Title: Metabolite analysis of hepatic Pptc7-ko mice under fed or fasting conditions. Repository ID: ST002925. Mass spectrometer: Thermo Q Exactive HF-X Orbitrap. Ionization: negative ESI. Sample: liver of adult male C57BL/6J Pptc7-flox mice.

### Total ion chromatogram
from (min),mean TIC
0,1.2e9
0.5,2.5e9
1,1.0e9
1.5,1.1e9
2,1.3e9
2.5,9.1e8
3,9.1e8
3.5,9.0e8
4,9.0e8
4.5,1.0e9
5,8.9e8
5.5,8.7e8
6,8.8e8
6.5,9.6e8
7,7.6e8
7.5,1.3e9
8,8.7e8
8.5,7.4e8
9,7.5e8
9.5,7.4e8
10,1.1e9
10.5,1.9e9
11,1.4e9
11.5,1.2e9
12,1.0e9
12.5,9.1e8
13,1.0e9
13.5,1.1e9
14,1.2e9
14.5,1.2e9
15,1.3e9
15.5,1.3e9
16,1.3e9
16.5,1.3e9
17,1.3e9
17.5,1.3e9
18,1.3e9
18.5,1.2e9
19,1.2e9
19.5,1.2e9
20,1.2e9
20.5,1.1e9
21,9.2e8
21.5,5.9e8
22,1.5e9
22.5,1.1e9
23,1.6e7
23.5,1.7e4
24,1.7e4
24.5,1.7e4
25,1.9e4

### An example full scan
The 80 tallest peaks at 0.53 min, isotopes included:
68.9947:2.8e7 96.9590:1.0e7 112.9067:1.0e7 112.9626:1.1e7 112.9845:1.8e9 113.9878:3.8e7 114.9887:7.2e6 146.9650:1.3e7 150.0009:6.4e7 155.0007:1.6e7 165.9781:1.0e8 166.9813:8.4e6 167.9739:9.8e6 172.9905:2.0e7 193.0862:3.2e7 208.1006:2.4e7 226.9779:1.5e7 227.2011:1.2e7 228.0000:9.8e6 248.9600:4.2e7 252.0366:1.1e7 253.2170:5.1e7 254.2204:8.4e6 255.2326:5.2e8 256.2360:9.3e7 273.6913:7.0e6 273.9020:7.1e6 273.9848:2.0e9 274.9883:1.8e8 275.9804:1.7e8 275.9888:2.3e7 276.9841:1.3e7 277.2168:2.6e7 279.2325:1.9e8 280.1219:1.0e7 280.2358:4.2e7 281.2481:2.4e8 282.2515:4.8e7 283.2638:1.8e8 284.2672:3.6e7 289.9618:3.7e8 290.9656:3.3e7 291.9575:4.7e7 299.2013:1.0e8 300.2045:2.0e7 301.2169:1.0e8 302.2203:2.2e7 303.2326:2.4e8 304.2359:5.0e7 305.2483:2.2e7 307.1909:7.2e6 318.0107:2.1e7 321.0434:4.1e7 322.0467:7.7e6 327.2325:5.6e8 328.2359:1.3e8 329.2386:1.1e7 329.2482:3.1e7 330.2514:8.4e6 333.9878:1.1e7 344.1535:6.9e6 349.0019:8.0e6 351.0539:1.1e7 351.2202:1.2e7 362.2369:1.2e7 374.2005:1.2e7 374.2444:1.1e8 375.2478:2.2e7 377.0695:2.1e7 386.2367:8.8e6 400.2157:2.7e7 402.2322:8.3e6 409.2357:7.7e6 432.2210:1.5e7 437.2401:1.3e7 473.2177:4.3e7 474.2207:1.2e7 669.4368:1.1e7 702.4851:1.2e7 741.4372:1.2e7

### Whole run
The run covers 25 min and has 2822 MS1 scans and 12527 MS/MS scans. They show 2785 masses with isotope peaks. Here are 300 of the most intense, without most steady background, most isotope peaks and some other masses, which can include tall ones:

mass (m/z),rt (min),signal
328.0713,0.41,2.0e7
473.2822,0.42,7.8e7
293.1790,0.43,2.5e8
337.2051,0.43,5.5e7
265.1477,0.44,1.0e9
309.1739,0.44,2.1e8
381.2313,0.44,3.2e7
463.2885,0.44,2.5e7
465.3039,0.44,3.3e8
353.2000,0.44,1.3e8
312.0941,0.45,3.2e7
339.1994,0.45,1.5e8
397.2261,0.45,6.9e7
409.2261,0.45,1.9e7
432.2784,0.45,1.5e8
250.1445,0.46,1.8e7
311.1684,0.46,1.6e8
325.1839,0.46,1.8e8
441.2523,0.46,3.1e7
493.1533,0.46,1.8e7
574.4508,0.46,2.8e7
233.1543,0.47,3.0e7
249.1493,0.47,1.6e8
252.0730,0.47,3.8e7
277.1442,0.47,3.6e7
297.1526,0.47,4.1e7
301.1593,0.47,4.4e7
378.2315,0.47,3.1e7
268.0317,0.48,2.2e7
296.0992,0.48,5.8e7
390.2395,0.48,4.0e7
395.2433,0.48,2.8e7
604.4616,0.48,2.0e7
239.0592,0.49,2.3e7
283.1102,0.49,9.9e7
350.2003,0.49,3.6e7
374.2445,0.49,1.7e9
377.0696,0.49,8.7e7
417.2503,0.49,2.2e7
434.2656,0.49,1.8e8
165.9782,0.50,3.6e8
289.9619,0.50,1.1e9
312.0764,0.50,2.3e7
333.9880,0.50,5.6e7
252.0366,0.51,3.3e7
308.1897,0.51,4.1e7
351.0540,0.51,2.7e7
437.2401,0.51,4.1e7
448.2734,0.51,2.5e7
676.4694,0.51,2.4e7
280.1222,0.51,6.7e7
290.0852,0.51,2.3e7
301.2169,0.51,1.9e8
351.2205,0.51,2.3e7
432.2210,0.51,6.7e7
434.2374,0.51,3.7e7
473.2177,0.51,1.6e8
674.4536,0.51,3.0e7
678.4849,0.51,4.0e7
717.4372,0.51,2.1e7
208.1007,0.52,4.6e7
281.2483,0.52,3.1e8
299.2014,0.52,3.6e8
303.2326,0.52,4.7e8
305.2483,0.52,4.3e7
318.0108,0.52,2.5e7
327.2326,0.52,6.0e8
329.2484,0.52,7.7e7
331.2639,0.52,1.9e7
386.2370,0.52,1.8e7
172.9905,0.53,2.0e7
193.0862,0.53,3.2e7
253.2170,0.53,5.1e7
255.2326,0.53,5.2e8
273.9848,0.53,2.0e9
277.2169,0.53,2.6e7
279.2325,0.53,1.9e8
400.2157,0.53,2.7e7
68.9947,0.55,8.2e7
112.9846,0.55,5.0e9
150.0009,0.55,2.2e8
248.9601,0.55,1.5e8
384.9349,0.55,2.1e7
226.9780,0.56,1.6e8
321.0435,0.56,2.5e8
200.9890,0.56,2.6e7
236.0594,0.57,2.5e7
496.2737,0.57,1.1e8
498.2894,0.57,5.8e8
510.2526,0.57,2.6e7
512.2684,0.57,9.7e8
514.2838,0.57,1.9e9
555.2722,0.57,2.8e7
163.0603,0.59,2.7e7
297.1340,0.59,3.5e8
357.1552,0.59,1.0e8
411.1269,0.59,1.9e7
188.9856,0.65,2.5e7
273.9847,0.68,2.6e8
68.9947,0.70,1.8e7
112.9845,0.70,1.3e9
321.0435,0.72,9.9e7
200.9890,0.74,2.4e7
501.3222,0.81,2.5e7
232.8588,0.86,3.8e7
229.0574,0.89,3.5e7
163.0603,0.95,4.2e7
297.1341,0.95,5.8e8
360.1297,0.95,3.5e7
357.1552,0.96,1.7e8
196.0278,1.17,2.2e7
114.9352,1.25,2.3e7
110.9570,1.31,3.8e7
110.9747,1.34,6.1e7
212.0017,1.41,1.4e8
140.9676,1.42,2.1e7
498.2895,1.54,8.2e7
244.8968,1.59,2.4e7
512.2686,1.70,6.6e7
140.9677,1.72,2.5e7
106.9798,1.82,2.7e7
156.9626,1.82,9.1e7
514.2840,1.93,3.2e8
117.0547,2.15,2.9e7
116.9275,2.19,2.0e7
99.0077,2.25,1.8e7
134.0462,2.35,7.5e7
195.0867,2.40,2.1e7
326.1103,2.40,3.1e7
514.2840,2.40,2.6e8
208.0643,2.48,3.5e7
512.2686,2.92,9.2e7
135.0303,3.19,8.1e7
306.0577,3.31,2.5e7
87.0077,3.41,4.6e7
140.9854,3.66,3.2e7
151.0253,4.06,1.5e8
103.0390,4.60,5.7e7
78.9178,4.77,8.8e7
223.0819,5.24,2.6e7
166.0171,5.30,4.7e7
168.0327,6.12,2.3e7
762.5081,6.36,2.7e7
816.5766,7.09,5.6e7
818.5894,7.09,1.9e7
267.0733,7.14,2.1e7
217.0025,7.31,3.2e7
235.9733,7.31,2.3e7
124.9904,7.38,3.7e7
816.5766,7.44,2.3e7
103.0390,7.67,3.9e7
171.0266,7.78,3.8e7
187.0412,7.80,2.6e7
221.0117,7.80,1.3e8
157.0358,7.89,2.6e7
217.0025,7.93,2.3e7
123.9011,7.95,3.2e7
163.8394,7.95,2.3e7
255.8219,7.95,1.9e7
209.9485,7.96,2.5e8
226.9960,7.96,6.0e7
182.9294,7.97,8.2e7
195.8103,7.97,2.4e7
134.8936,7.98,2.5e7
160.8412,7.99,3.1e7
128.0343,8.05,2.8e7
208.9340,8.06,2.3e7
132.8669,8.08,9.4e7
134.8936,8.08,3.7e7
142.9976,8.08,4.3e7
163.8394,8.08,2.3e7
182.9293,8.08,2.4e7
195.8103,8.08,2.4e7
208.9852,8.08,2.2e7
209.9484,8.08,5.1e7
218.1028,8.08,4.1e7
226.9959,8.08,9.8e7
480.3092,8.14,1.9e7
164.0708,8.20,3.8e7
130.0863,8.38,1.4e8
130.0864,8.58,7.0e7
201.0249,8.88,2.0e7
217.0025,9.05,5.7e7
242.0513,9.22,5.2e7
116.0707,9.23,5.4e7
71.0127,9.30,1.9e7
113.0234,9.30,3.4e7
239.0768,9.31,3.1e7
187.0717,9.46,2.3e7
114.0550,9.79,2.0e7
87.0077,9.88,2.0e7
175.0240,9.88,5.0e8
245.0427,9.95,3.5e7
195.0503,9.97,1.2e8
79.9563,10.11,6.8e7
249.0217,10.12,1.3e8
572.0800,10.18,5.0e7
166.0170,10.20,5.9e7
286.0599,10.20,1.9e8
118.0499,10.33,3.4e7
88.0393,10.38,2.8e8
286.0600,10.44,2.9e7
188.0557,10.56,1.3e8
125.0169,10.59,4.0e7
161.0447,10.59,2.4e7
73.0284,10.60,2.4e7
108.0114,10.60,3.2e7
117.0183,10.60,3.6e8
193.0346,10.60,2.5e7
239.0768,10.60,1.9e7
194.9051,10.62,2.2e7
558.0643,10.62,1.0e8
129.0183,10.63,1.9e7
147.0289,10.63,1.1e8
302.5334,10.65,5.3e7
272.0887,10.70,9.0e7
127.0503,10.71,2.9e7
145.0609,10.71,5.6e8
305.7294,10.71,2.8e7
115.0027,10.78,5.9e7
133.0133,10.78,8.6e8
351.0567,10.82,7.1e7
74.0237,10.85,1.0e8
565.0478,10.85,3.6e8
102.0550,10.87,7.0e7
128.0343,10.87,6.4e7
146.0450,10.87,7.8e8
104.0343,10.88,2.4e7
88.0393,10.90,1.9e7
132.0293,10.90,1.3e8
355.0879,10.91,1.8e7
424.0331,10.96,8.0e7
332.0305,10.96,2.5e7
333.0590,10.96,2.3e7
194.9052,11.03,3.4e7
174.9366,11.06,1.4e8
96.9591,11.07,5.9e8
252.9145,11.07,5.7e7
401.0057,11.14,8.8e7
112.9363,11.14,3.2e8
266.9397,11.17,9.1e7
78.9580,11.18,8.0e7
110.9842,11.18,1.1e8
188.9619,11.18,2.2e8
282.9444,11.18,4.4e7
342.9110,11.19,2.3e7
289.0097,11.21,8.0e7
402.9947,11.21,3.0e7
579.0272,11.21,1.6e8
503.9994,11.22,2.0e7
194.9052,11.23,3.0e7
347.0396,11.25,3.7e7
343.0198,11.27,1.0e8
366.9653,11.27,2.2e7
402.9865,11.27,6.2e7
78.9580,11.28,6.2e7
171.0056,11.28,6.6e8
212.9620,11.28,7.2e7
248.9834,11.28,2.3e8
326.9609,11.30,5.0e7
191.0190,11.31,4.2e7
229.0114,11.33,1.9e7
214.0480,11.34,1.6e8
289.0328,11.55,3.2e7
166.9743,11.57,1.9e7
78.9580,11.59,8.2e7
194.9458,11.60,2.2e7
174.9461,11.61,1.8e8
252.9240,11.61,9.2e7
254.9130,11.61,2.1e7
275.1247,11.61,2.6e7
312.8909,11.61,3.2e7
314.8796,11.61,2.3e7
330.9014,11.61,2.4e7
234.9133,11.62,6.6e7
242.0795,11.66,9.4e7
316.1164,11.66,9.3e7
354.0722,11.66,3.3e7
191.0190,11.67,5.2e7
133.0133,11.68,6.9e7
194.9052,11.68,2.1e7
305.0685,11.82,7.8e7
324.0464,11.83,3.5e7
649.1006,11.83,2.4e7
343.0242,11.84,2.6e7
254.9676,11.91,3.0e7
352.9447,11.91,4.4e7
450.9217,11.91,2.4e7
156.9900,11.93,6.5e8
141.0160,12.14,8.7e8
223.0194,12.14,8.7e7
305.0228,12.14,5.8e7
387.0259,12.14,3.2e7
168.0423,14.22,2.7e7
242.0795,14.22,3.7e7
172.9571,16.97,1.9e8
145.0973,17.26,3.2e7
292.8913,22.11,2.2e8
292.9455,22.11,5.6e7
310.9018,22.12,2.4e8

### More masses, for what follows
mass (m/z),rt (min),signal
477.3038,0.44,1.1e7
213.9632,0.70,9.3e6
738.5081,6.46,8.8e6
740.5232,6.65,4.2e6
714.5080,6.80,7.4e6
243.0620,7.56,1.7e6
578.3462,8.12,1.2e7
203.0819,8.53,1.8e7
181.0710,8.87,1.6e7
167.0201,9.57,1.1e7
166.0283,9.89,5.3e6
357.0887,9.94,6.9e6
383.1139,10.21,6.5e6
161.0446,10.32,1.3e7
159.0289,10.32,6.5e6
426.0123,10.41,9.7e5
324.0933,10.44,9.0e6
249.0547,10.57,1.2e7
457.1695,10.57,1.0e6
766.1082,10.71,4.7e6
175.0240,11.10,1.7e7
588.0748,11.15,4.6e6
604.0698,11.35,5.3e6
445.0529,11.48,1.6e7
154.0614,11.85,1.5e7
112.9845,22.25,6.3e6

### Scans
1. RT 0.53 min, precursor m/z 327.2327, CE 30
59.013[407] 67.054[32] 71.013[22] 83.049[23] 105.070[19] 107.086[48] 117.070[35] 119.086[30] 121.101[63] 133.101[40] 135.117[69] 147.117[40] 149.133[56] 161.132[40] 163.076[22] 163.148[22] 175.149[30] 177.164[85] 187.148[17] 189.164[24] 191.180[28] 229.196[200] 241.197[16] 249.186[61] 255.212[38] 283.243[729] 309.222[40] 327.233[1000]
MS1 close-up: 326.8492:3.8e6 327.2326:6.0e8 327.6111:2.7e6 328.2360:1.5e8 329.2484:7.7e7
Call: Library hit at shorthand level: FA 22:6 | C22H32O2 | [M-H]-. Belongs to fatty acid.
Peak formulas, by exact mass:
- 59.013 C2H3O2-
- 71.013 C3H3O2-
- 83.049 C5H7O-
- 105.070 C8H9-
- 107.086 C8H11-
- 117.070 C9H9-
- 119.086 C9H11-
- 121.101 C9H13-
- 133.101 C10H13-
- 135.117 C10H15-
- 147.117 C11H15-
- 149.133 C11H17-
- 161.132 C12H17-
- 163.076 C10H11O2-
- 163.148 C12H19-
- 175.149 C13H19-
- 177.164 C13H21-
- 187.148 C14H19-
- 189.164 C14H21-
- 191.180 C14H23-
- 229.196 C17H25- (loss of C5H6O2)
- 249.186 C16H25O2- (loss of C6H6)
- 283.243 C21H31- (loss of CO2)
- 309.222 C22H29O- (loss of H2O)
- 327.233 precursor

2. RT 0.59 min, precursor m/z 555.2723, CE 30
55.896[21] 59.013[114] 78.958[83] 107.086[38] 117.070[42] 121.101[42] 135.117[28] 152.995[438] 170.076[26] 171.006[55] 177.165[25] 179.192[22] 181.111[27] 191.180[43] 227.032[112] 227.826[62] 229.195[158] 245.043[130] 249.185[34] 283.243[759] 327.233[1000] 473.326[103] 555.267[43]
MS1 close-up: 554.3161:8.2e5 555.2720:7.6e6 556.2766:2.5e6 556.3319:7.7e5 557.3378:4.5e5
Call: Fragments are those of a lysophosphatidylglycerol. Mass fits LPG 22:6, C28H45O9P, as [M-H]-. The chain is known only by its carbons and double bonds.
Peak formulas, by exact mass:
- 59.013 C2H3O2-
- 78.958 O3P-
- 117.070 C9H9-
- 121.101 C9H13-
- 152.995 C3H6O5P-
- 191.180 C14H23-
- 229.195 C17H25-
- 283.243 C21H31-
- 327.233 C22H31O2-
- 555.267 precursor

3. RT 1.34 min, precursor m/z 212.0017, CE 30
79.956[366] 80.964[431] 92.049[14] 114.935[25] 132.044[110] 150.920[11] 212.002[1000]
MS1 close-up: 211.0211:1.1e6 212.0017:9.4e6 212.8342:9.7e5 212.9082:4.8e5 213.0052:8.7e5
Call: [M-H]- of Indoxyl sulfate (C8H7NO4S); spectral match. c1cccc2[nH]cc(OS(=O)(=O)O)c12. Compound class: Organic acids and derivatives > Organic sulfuric acids and derivatives.
Peak formulas, by exact mass:
- 80.964 HO3S-
- 92.049 C6H6N-
- 132.044 C8H6NO- (*Oc1c[nH]c2ccccc12)
- 212.002 precursor

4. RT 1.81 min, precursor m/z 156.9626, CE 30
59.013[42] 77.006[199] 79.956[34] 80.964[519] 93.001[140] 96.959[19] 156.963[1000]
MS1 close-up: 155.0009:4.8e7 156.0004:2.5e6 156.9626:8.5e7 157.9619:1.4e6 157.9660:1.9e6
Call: [M-H]- of C2H6O4S2; best candidate, uncertain: 1-hydroxy-2-sulfosulfanylethane, O=S(=O)(O)SCCO. Class: Organic sulfuric acids and derivatives.
Peak formulas, by exact mass:
- 59.013 C2H3O2- (loss of H2O2S2)
- 77.006 C2H5OS- (loss of SO3)
- 80.964 HO3S- (loss of C2H4OS)
- 93.001 C2H5O2S- (loss of O2S)
- 156.963 precursor
Ranked candidates for C2H6O4S2 [M-H]-:
- 0.68 1-hydroxy-2-sulfosulfanylethane, O=S(=O)(O)SCCO
- 0.06 sulfosulfanyloxyethane, CCOSS(=O)(=O)O
- 0.26 something else

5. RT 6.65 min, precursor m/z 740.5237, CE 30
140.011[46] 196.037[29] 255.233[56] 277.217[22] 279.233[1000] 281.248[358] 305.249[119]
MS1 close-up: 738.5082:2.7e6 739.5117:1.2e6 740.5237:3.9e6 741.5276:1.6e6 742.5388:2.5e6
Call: PE 18:1_18:2, C41H76NO8P, [M-H]-; phosphatidylethanolamine by its class-specific fragments.
Peak formulas, by exact mass:
- 140.011 C2H7NO4P-
- 255.233 C16H31O2-
- 279.233 C18H31O2-
- 281.248 C18H33O2-
- 305.249 C20H33O2-

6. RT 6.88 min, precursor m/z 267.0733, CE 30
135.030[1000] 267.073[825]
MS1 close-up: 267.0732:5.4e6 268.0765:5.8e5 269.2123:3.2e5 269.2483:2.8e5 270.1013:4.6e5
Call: [M-H]- of C10H12N4O5, probably Inosine, O=c1nc[nH]c2c1ncn2C1OC(CO)C(O)C1O. Class: Purine nucleosides.
Peak formulas, by exact mass:
- 135.030 C5H3N4O- (*n1cnc2c(=O)nc[nH]c21)
- 267.073 precursor
Ranked candidates for C10H12N4O5 [M-H]-:
- 0.74 Inosine, O=c1nc[nH]c2c1ncn2C1OC(CO)C(O)C1O
- 0.14 Allopurinol riboside, OCC1OC(n2ncc3c(O)ncnc32)C(O)C1O
- 0.03 2-(hydroxymethyl)-5-(2-hydroxypurin-9-yl)oxolane-3,4-diol, O=c1nc2c(c[nH]1)ncn2C1OC(CO)C(O)C1O
- 0.09 something else

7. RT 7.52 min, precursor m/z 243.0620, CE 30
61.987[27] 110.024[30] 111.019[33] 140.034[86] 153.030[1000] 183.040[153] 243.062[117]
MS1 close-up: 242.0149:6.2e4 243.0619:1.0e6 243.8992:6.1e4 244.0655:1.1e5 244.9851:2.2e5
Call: Pseudouridine, C9H12N2O6, [M-H]-, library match (level 2). SMILES C1(CO)OC(c2cnc(O)nc2O)C(O)C1O. Class: Nucleosides, nucleotides, and analogues / Nucleoside and nucleotide analogues.
Peak formulas, by exact mass:
- 110.024 C5H4NO2-
- 111.019 C4H3N2O2- (*c1cnc(O)nc1O)
- 140.034 C6H6NO3-
- 153.030 C6H5N2O3- (loss of C3H6O3)
- 183.040 C7H7N2O4- (loss of C2H4O2)
- 243.062 precursor

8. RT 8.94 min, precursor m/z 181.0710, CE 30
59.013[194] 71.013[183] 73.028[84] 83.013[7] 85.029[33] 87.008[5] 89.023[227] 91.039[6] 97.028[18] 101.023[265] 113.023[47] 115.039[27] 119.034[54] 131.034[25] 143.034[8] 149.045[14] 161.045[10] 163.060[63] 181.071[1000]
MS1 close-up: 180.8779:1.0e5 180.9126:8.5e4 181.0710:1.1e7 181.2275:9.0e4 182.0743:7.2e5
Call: Formula C6H14O6, ion [M-H]-. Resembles Mannitol (OCC(O)C(O)C(O)C(O)CO) but not peak for peak; possibly an isomer. Class: Organic oxygen compounds / Organooxygen compounds.
Peak formulas, by exact mass:
- 59.013 C2H3O2-
- 71.013 C3H3O2-
- 73.028 C3H5O2-
- 83.013 C4H3O2-
- 85.029 C4H5O2-
- 87.008 C3H3O3-
- 89.023 C3H5O3- (loss of C3H8O3)
- 97.028 C5H5O2-
- 101.023 C4H5O3-
- 113.023 C5H5O3-
- 115.039 C5H7O3-
- 119.034 C4H7O4- (loss of C2H6O2)
- 131.034 C5H7O4-
- 149.045 C5H9O5- (loss of CH4O)
- 163.060 C6H11O5- (loss of H2O)
- 181.071 precursor

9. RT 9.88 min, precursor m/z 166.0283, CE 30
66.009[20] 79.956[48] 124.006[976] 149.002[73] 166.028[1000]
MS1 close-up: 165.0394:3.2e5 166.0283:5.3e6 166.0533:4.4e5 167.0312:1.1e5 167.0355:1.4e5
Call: [M-H]- of C3H9N3O3S; best candidate, uncertain: 2-carbamimidamidoethanesulfonic acid, N=C(N)NCCS(=O)(=O)O. Class: Organic sulfonic acids and derivatives.
Peak formulas, by exact mass:
- 124.006 C2H6NO3S- (loss of CH2N2)
- 149.002 C3H5N2O3S- (loss of NH3)
- 166.028 precursor
Ranked candidates for C3H9N3O3S [M-H]-:
- 0.66 2-carbamimidamidoethanesulfonic acid, N=C(N)NCCS(=O)(=O)O
- 0.34 something else

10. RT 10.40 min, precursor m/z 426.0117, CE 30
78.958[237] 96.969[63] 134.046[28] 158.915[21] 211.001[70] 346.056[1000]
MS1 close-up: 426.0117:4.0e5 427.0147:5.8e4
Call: [M-H]- of C10H14N5O10PS, probably Adenosine 5'-phosphosulfate, Nc1ncnc2c1ncn2C1OC(COP(=O)(O)OS(=O)(=O)O)C(O)C1O. Class: Purine nucleotides.
Peak formulas, by exact mass:
- 78.958 O3P- metaphosphate
- 96.969 H2O4P- dihydrogen phosphate
- 346.056 C10H13N5O7P- (*OP(=O)(O)OCC1OC(n2cnc3c(N)ncnc32)C(O)C1O)
Ranked candidates for C10H14N5O10PS [M-H]-:
- 0.75 Adenosine 5'-phosphosulfate, Nc1ncnc2c1ncn2C1OC(COP(=O)(O)OS(=O)(=O)O)C(O)C1O
- 0.25 something else

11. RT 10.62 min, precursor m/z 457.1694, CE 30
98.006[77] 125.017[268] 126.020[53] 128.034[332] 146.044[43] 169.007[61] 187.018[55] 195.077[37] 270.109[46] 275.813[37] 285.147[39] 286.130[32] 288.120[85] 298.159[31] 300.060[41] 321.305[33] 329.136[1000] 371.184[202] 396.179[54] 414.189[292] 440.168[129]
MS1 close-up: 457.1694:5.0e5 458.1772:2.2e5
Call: [2M-H]- of C9H15N3O2S; best candidate, uncertain: Ergothioneine, C[N+](C)(C)C(Cc1cnc([S-])[nH]1)C(=O)O. Another ion of the same compound would help confirm this.
Peak formulas, by exact mass:
- 98.006 C4H4NS-
- 125.017 C5H5N2S-
- 128.034 C5H6NO3-
- 146.044 C5H8NO4-
- 169.007 C6H5N2O2S-
- 300.060 C15H14N3S2-

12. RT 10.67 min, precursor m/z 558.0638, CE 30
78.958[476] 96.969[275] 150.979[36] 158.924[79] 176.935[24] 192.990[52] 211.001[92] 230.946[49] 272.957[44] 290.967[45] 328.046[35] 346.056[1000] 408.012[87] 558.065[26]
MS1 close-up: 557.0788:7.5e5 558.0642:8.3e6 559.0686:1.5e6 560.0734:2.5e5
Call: Level 2: Adenosine 5'-diphosphoribose | C15H23N5O14P2 | [M-H]- | Nc1ncnc2c1ncn2C1OC(COP(=O)(O)OP(=O)(O)OCC2OC(O)C(O)C2O)C(O)C1O Could also be Nc1ncnc2c1ncn2C1OC(COP(=O)(O)OP(=O)(O)OCC(O)C(O)C(O)C=O)C(O)C1O. Compound class: Nucleosides, nucleotides, and analogues > Purine nucleotides.
Peak formulas, by exact mass:
- 78.958 O3P-
- 96.969 H2O4P-
- 558.065 precursor

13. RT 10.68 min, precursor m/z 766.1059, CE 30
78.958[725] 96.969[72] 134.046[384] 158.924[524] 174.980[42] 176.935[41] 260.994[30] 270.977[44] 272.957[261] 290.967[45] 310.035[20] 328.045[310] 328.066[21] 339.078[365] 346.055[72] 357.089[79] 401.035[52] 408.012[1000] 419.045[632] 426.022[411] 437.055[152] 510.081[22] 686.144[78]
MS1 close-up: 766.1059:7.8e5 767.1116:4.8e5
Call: C21H36N7O16P3S, [M-H]-: Coenzyme a or an isomer (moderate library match). OC1C(OP(=O)(O)O)C(COP(=O)(O)OP(=O)(O)OCC(C)(C)C(O)C(=O)NCCC(=O)NCCS)OC1n1cnc2c(N)ncnc21. Compound class: Purine nucleotides.
Peak formulas, by exact mass:
- 134.046 C5H4N5-

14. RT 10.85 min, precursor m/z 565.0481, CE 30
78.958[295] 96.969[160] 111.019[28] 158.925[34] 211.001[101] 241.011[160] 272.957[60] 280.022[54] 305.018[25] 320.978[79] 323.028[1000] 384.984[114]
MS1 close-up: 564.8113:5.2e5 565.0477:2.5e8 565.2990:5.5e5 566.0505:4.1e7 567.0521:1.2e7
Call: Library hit: Uridine diphosphate glucose; C15H24N2O17P2; [M-H]-; c1(=O)ccn(C2OC(COP(=O)(O)OP(=O)(O)OC3OC(CO)C(O)C(O)C3O)C(O)C2O)c(=O)[nH]1. A positional isomer or stereoisomer could give the same spectrum. Belongs to Pyrimidine nucleotides.
Peak formulas, by exact mass:
- 78.958 O3P-
- 96.969 H2O4P-
- 111.019 C4H3N2O2-

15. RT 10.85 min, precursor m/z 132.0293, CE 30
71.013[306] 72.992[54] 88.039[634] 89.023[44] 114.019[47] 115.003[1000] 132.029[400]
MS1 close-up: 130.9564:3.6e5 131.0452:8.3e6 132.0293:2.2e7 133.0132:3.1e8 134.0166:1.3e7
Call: C4H7NO4, seen as [M-H]-; assigned to Aspartic acid, NC(CC(=O)O)C(=O)O. Class: Carboxylic acids and derivatives.
Peak formulas, by exact mass:
- 71.013 C3H3O2- (loss of CH3NO2)
- 72.992 C2HO3- (loss of C2H5NO)
- 88.039 C3H6NO2- (loss of CO2)
- 89.023 C3H5O3- (loss of HNCO)
- 114.019 C4H4NO3- (loss of H2O)
- 115.003 C4H3O4- (loss of NH3)
- 132.029 precursor
Ranked candidates for C4H7NO4 [M-H]-:
- 0.95 Aspartic acid, NC(CC(=O)O)C(=O)O
- 0.05 something else

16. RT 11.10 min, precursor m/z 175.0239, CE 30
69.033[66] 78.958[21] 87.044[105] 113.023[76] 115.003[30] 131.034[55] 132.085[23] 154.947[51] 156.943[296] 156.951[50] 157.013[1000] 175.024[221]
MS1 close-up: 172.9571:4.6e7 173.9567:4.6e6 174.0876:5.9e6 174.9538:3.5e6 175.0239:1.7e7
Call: Level 3: C6H8O6 | [M-H]- | Tricarballylic acid or isomer | O=C(O)CC(CC(=O)O)C(=O)O. Class: Organic acids and derivatives > Carboxylic acids and derivatives.
Peak formulas, by exact mass:
- 69.033 C4H5O-
- 87.044 C4H7O2- (loss of C2O4)
- 113.023 C5H5O3- (loss of CH2O3)
- 131.034 C5H7O4- (loss of CO2)
- 157.013 C6H5O5- (loss of H2O)
- 175.024 precursor

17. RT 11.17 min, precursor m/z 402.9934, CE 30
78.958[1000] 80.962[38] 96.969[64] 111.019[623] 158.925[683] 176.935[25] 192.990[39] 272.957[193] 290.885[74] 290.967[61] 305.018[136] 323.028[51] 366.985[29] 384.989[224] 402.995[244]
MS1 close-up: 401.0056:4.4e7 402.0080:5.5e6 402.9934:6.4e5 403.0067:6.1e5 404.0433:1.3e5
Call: Neutral formula C9H14N2O12P2 ([M-H]-); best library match Uridine 5'-diphosphate, SMILES O=c1ccn(C2OC(COP(=O)(O)OP(=O)(O)O)C(O)C2O)c(=O)[nH]1. Class: Nucleosides, nucleotides, and analogues > Pyrimidine nucleotides.
Peak formulas, by exact mass:
- 78.958 O3P- metaphosphate
- 96.969 H2O4P- dihydrogen phosphate
- 111.019 C4H3N2O2- (*n1ccc(=O)[nH]c1=O)
- 192.990 C5H6O6P-
- 272.957 C5H7O9P2-
- 305.018 C9H10N2O8P- (*P(=O)(O)OCC1OC(n2ccc(=O)[nH]c2=O)C(O)C1O)
- 323.028 C9H12N2O9P- (*OP(=O)(O)OCC1OC(n2ccc(=O)[nH]c2=O)C(O)C1O)
- 402.995 precursor

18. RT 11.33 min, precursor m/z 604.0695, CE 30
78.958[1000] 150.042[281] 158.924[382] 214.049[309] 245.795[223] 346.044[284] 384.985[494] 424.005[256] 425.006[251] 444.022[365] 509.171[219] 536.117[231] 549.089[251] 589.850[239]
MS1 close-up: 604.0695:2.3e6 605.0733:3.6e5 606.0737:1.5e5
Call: [M-H]- of C16H25N5O16P2; a weak lead is Guanosine diphosphate mannose, Nc1nc2c(ncn2C2OC(COP(=O)(O)OP(=O)(O)OC3OC(CO)C(O)C(O)C3O)C(O)C2O)c(=O)[nH]1 or something close to it. Class: Purine nucleotides.
Peak formulas, by exact mass:
- 78.958 O3P-
- 424.005 C10H12N5O10P2-
Ranked candidates for C16H25N5O16P2 [M-H]-:
- 0.34 Guanosine diphosphate mannose, Nc1nc2c(ncn2C2OC(COP(=O)(O)OP(=O)(O)OC3OC(CO)C(O)C(O)C3O)C(O)C2O)c(=O)[nH]1
- 0.66 something else

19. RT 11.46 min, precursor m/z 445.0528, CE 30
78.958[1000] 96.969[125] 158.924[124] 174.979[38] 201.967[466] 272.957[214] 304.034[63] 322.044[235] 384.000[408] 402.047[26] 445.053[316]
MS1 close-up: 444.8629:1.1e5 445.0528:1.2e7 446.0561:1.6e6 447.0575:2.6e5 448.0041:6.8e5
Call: Neutral formula C11H20N4O11P2 ([M-H]-); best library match Cdp-ethanolamine, SMILES NCCOP(=O)(O)OP(=O)(O)OCC1OC(n2ccc(N)nc2=O)C(O)C1O. (Nucleosides, nucleotides, and analogues > Pyrimidine nucleotides).
Peak formulas, by exact mass:
- 78.958 O3P- metaphosphate
- 96.969 H2O4P- dihydrogen phosphate
- 201.967 C2H6NO6P2-
- 384.000 C9H12N3O10P2- (*P(=O)(O)OP(=O)(O)OCC1OC(n2ccc(N)nc2=O)C(O)C1O)
- 402.047 C10H18N3O10P2- (loss of HNCO)
- 445.053 precursor

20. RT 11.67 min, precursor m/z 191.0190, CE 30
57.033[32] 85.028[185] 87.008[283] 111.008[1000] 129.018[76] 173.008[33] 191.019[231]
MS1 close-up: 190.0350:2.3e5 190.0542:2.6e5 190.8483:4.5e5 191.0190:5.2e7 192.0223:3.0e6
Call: Neutral formula C6H8O7 ([M-H]-); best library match Citric acid, SMILES O=C(O)CC(O)(CC(=O)O)C(=O)O. Belongs to Organic acids and derivatives > Carboxylic acids and derivatives.
Peak formulas, by exact mass:
- 57.033 C3H5O-
- 85.028 C4H5O2-
- 87.008 C3H3O3-
- 111.008 C5H3O3- (loss of CH4O4)
- 129.018 C5H5O4- (loss of CH2O3)
- 173.008 C6H5O6- (loss of H2O)
- 191.019 precursor

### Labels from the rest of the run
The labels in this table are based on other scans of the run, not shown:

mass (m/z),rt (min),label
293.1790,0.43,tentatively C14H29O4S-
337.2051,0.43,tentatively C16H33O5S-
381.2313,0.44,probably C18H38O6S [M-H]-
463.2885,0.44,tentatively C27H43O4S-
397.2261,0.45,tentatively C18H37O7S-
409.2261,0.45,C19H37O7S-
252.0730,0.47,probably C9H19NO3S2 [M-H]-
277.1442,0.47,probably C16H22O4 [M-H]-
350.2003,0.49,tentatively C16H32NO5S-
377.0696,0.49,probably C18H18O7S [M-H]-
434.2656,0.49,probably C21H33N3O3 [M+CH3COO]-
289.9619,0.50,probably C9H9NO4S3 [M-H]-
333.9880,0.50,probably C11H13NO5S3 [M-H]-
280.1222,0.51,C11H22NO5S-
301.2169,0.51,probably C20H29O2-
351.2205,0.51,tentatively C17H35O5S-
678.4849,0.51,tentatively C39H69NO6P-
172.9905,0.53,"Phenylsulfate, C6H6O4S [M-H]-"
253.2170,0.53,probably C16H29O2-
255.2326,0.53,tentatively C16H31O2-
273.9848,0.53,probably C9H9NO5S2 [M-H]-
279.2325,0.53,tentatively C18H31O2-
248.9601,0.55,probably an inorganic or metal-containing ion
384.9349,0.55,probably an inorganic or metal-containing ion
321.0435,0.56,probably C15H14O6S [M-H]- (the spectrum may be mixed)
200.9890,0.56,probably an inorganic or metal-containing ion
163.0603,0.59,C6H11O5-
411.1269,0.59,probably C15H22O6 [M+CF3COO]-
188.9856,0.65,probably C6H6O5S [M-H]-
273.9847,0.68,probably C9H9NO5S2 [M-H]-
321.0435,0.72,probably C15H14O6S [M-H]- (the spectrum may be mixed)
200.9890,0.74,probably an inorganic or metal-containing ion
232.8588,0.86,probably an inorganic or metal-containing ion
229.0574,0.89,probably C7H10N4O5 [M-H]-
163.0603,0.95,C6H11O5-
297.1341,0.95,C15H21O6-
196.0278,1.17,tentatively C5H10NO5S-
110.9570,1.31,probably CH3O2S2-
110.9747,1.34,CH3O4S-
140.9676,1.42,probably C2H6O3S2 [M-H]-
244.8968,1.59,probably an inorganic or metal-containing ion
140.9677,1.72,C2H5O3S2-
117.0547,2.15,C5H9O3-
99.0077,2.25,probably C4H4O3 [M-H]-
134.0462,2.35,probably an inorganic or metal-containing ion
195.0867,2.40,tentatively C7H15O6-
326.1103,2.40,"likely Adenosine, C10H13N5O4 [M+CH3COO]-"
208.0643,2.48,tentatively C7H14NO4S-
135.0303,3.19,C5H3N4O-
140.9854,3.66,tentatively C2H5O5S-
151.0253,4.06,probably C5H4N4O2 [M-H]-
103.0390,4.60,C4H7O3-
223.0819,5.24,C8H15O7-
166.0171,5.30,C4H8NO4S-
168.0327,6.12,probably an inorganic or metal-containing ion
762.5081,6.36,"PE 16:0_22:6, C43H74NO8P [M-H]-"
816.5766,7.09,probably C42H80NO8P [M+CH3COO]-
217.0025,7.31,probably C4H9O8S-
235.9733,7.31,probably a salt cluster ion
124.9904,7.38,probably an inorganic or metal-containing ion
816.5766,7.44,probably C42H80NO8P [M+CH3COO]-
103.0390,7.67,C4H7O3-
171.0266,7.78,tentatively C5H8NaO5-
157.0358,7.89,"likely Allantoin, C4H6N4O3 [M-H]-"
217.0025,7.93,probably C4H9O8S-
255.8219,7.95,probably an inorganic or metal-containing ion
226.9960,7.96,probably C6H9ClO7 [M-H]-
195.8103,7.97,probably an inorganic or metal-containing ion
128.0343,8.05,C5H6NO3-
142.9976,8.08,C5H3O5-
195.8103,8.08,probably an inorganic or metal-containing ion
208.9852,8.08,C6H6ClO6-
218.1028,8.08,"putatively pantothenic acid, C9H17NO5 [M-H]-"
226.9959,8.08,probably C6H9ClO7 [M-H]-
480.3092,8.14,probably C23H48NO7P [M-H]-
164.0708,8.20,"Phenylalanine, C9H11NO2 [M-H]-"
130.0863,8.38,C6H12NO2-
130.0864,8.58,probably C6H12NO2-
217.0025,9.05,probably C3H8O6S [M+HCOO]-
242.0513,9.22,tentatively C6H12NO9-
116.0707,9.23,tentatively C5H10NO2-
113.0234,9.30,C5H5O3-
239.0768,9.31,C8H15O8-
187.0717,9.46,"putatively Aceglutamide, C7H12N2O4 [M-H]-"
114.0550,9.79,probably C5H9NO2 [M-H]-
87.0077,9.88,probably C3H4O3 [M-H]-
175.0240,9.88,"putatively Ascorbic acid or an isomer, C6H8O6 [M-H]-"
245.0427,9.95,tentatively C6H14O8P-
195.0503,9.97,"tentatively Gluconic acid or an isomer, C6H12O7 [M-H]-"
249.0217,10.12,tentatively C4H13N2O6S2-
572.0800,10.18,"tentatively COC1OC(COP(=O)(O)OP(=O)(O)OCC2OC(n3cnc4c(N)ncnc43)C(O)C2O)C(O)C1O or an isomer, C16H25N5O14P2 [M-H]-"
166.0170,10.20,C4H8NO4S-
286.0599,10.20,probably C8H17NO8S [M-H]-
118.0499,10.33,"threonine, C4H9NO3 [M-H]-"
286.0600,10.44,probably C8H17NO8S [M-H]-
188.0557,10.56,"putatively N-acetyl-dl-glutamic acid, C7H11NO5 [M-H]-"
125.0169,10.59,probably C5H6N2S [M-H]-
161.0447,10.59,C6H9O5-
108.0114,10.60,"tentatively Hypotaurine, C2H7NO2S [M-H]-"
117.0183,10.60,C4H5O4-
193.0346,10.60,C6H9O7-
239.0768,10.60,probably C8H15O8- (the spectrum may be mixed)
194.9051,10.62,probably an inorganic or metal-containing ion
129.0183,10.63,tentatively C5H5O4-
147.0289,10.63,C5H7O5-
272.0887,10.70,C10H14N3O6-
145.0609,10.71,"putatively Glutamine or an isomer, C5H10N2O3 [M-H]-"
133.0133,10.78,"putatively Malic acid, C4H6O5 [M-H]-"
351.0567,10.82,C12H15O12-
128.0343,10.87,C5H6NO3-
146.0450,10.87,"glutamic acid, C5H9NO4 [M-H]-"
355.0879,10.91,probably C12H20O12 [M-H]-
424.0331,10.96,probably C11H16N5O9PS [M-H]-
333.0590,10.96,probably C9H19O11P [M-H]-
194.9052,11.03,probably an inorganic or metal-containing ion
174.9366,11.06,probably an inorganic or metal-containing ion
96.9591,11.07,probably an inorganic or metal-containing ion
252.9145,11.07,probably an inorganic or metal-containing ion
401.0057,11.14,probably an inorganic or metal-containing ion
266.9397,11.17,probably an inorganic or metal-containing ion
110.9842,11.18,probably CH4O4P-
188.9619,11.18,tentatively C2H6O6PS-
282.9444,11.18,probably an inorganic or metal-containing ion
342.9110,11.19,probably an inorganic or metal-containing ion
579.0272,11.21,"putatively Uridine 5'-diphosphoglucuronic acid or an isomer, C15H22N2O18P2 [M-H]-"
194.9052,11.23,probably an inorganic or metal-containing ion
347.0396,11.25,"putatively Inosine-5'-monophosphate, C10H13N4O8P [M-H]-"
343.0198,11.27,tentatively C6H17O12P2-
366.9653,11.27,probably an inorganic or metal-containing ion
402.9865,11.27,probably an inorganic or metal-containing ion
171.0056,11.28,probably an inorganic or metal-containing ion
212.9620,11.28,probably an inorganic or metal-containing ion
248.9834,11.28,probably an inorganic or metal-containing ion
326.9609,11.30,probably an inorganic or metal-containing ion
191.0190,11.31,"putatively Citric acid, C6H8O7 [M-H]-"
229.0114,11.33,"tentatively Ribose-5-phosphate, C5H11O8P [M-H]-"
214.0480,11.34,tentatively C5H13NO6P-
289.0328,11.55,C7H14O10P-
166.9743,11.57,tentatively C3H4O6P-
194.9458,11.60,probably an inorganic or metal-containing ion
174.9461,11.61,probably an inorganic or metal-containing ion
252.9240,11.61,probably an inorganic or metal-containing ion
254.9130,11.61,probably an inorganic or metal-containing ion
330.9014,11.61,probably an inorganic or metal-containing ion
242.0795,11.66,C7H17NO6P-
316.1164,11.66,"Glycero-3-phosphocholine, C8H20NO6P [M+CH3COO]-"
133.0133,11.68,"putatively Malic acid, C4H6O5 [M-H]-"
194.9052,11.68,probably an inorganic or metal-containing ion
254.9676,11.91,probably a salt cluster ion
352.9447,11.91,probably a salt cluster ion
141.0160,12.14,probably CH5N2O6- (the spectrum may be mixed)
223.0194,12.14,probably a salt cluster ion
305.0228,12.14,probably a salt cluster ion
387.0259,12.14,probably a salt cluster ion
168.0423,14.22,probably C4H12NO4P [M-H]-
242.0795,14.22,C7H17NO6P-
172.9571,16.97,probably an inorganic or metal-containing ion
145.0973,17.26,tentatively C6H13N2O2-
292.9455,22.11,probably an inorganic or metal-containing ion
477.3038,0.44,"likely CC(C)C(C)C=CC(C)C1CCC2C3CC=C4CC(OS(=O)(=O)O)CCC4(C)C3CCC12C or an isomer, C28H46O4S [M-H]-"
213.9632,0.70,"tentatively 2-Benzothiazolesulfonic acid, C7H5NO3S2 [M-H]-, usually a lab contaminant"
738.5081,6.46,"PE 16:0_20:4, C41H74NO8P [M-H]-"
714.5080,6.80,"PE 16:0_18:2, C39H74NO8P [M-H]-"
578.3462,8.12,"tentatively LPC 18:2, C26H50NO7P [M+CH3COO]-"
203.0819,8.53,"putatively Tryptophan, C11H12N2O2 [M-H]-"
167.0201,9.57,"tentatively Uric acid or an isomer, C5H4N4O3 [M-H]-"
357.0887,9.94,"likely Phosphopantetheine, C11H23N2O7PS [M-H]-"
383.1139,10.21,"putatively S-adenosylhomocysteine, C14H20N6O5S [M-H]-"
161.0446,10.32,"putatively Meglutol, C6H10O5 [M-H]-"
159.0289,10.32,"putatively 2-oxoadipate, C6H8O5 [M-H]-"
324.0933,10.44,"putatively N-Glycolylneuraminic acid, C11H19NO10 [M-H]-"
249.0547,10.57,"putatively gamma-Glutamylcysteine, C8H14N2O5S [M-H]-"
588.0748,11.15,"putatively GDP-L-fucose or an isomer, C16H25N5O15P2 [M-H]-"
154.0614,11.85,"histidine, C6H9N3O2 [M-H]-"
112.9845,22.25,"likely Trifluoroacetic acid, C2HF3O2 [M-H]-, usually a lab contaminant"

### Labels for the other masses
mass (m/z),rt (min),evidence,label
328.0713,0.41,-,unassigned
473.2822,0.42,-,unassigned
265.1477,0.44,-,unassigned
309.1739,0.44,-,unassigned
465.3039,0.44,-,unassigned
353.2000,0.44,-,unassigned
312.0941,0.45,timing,probably [M+CH3COO]- of the molecule that gives 252.0730 (C9H19NO3S2)
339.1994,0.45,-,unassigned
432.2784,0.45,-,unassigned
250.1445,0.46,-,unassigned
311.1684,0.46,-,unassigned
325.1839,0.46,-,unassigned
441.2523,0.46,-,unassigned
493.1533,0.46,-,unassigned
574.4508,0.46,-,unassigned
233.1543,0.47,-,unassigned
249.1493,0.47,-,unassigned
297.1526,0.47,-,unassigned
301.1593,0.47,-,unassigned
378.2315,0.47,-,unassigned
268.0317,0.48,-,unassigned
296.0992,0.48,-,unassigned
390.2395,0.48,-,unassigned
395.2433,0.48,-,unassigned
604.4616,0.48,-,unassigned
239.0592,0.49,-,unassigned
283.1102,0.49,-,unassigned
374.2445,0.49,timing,probably [M-H]- of the molecule that gives 434.2656 (C21H33N3O3)
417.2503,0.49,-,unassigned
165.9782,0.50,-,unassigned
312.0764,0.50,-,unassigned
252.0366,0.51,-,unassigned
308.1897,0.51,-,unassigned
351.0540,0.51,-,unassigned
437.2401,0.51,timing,probably [M+NO3]- of the molecule that gives 434.2656 (C21H33N3O3)
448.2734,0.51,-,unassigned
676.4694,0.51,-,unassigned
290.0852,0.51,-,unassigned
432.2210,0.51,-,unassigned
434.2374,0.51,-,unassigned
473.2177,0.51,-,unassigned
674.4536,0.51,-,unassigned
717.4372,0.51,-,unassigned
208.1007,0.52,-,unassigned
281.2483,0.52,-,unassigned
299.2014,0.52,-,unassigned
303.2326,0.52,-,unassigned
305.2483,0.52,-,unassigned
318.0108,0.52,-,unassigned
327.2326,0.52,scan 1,"putatively FA 22:6, C22H32O2 [M-H]-"
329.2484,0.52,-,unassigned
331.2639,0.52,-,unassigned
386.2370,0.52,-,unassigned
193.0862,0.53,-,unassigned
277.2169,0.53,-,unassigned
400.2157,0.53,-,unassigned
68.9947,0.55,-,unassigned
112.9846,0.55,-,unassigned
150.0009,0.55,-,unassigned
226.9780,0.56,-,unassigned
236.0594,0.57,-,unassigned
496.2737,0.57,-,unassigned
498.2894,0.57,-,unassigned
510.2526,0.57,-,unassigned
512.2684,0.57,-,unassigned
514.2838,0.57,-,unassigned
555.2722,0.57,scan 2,"LPG 22:6, C28H45O9P [M-H]-"
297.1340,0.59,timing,probably [M-H]- of the molecule that gives 411.1269 (C15H22O6)
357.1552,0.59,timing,probably [M+CH3COO]- of the molecule that gives 411.1269 (C15H22O6)
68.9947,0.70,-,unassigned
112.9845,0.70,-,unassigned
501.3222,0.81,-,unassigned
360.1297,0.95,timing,probably [M+NO3]- of the molecule that gives 297.1341 (C15H22O6)
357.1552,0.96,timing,probably [M+CH3COO]- of the molecule that gives 297.1341 (C15H22O6)
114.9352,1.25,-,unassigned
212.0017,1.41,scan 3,"putatively Indoxyl sulfate, C8H7NO4S [M-H]-"
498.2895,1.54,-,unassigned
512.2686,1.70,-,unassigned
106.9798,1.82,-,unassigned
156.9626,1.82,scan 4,"tentatively 1-hydroxy-2-sulfosulfanylethane, C2H6O4S2 [M-H]-"
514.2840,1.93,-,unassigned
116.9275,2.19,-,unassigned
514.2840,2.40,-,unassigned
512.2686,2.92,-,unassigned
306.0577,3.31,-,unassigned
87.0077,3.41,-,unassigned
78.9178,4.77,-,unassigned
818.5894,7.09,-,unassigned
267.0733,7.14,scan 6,"likely Inosine, C10H12N4O5 [M-H]-"
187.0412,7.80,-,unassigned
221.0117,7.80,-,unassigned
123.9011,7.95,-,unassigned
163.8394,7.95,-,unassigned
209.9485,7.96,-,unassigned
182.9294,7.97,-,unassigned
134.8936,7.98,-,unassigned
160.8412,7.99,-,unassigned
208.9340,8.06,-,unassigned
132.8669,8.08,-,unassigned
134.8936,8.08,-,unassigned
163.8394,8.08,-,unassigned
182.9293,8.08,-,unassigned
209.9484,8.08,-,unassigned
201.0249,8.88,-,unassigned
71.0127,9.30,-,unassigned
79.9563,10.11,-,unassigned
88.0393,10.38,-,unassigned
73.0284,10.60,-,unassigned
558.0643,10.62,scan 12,"putatively Adenosine 5'-diphosphoribose or an isomer, C15H23N5O14P2 [M-H]-"
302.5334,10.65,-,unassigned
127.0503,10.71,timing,probably [M-H-H2O]- of the molecule that gives 145.0609 (putatively Glutamine or an isomer)
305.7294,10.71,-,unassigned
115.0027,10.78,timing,probably [M-H-H2O]- of the molecule that gives 133.0133 (putatively Malic acid)
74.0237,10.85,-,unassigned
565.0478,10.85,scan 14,"putatively Uridine diphosphate glucose or an isomer, C15H24N2O17P2 [M-H]-"
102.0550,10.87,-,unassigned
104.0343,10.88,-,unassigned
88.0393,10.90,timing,probably an in-source fragment of the molecule that gives 132.0293 (Aspartic acid)
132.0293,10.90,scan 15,"Aspartic acid, C4H7NO4 [M-H]-"
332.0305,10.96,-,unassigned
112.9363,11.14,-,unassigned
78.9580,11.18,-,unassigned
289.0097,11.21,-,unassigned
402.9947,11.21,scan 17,"putatively Uridine 5'-diphosphate, C9H14N2O12P2 [M-H]-"
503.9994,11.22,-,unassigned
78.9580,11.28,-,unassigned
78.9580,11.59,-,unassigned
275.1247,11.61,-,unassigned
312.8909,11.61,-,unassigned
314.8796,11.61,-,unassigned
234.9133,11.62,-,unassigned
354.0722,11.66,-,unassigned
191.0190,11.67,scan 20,"putatively Citric acid, C6H8O7 [M-H]-"
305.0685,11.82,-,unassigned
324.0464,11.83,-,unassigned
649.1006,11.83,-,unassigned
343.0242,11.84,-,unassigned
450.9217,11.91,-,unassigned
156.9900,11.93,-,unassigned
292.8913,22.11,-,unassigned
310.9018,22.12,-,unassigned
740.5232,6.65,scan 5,"PE 18:1_18:2, C41H76NO8P [M-H]-"
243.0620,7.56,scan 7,"putatively Pseudouridine, C9H12N2O6 [M-H]-"
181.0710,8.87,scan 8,"tentatively Mannitol or an isomer, C6H14O6 [M-H]-"
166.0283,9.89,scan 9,"tentatively 2-carbamimidamidoethanesulfonic acid, C3H9N3O3S [M-H]-"
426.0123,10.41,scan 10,"likely Adenosine 5'-phosphosulfate, C10H14N5O10PS [M-H]-"
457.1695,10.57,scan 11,"tentatively Ergothioneine, C9H15N3O2S [2M-H]-"
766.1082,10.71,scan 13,"tentatively Coenzyme a or an isomer, C21H36N7O16P3S [M-H]-"
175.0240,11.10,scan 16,"tentatively Tricarballylic acid or an isomer, C6H8O6 [M-H]-"
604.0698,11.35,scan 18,"tentatively Guanosine diphosphate mannose or an isomer, C16H25N5O16P2 [M-H]-"
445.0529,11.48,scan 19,"putatively Cdp-ethanolamine, C11H20N4O11P2 [M-H]-"

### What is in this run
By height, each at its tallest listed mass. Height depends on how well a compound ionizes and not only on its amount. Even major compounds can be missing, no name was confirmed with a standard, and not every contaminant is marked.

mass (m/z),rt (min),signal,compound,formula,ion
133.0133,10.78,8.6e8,putatively Malic acid,C4H6O5,[M-H]-
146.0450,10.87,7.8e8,glutamic acid,C5H9NO4,[M-H]-
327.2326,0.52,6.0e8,putatively FA 22:6,C22H32O2,[M-H]-
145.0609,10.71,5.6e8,putatively Glutamine or an isomer,C5H10N2O3,[M-H]-
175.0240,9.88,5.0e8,putatively Ascorbic acid or an isomer,C6H8O6,[M-H]-
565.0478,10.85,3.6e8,putatively Uridine diphosphate glucose or an isomer,C15H24N2O17P2,[M-H]-
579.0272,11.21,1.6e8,putatively Uridine 5'-diphosphoglucuronic acid or an isomer,C15H22N2O18P2,[M-H]-
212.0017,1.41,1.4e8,putatively Indoxyl sulfate,C8H7NO4S,[M-H]-
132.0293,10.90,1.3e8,Aspartic acid,C4H7NO4,[M-H]-
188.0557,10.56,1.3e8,putatively N-acetyl-dl-glutamic acid,C7H11NO5,[M-H]-
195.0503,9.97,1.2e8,tentatively Gluconic acid or an isomer,C6H12O7,[M-H]-
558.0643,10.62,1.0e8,putatively Adenosine 5'-diphosphoribose or an isomer,C15H23N5O14P2,[M-H]-
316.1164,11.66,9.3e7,Glycero-3-phosphocholine,C8H20NO6P,[M+CH3COO]-
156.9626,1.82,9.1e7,tentatively 1-hydroxy-2-sulfosulfanylethane,C2H6O4S2,[M-H]-
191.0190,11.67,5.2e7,putatively Citric acid,C6H8O7,[M-H]-
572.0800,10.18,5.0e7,tentatively COC1OC(COP(=O)(O)OP(=O)(O)OCC2OC(n3cnc4c(N)ncnc43)C(O)C2O)C(O)C1O or an isomer,C16H25N5O14P2,[M-H]-
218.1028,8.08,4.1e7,putatively pantothenic acid,C9H17NO5,[M-H]-
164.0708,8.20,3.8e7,Phenylalanine,C9H11NO2,[M-H]-
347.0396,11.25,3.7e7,putatively Inosine-5'-monophosphate,C10H13N4O8P,[M-H]-
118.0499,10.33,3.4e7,threonine,C4H9NO3,[M-H]-
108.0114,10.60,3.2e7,tentatively Hypotaurine,C2H7NO2S,[M-H]-
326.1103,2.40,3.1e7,likely Adenosine,C10H13N5O4,[M+CH3COO]-
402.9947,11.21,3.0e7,putatively Uridine 5'-diphosphate,C9H14N2O12P2,[M-H]-
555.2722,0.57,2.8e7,LPG 22:6,C28H45O9P,[M-H]-
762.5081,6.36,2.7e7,PE 16:0_22:6,C43H74NO8P,[M-H]-
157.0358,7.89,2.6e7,likely Allantoin,C4H6N4O3,[M-H]-
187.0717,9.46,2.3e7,putatively Aceglutamide,C7H12N2O4,[M-H]-
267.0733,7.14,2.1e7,likely Inosine,C10H12N4O5,[M-H]-
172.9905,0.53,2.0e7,Phenylsulfate,C6H6O4S,[M-H]-
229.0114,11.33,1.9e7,tentatively Ribose-5-phosphate,C5H11O8P,[M-H]-
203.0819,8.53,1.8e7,putatively Tryptophan,C11H12N2O2,[M-H]-
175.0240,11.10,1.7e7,tentatively Tricarballylic acid or an isomer,C6H8O6,[M-H]-
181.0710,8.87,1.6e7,tentatively Mannitol or an isomer,C6H14O6,[M-H]-
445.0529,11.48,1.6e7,putatively Cdp-ethanolamine,C11H20N4O11P2,[M-H]-
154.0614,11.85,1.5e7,histidine,C6H9N3O2,[M-H]-
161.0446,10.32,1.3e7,putatively Meglutol,C6H10O5,[M-H]-
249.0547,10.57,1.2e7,putatively gamma-Glutamylcysteine,C8H14N2O5S,[M-H]-
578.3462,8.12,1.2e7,tentatively LPC 18:2,C26H50NO7P,[M+CH3COO]-
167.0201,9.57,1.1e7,tentatively Uric acid or an isomer,C5H4N4O3,[M-H]-
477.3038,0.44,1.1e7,likely CC(C)C(C)C=CC(C)C1CCC2C3CC=C4CC(OS(=O)(=O)O)CCC4(C)C3CCC12C or an isomer,C28H46O4S,[M-H]-
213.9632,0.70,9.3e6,"tentatively 2-Benzothiazolesulfonic acid, usually a lab contaminant",C7H5NO3S2,[M-H]-
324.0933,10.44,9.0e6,putatively N-Glycolylneuraminic acid,C11H19NO10,[M-H]-
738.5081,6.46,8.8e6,PE 16:0_20:4,C41H74NO8P,[M-H]-
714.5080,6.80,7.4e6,PE 16:0_18:2,C39H74NO8P,[M-H]-
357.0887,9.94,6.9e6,likely Phosphopantetheine,C11H23N2O7PS,[M-H]-
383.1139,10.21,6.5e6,putatively S-adenosylhomocysteine,C14H20N6O5S,[M-H]-
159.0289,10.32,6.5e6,putatively 2-oxoadipate,C6H8O5,[M-H]-
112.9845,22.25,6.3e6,"likely Trifluoroacetic acid, usually a lab contaminant",C2HF3O2,[M-H]-
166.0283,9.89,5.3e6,tentatively 2-carbamimidamidoethanesulfonic acid,C3H9N3O3S,[M-H]-
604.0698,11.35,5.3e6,tentatively Guanosine diphosphate mannose or an isomer,C16H25N5O16P2,[M-H]-
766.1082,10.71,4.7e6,tentatively Coenzyme a or an isomer,C21H36N7O16P3S,[M-H]-
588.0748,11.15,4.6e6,putatively GDP-L-fucose or an isomer,C16H25N5O15P2,[M-H]-
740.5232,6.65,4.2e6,PE 18:1_18:2,C41H76NO8P,[M-H]-
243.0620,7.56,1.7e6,putatively Pseudouridine,C9H12N2O6,[M-H]-
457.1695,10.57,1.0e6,tentatively Ergothioneine,C9H15N3O2S,[2M-H]-
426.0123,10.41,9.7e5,likely Adenosine 5'-phosphosulfate,C10H14N5O10PS,[M-H]-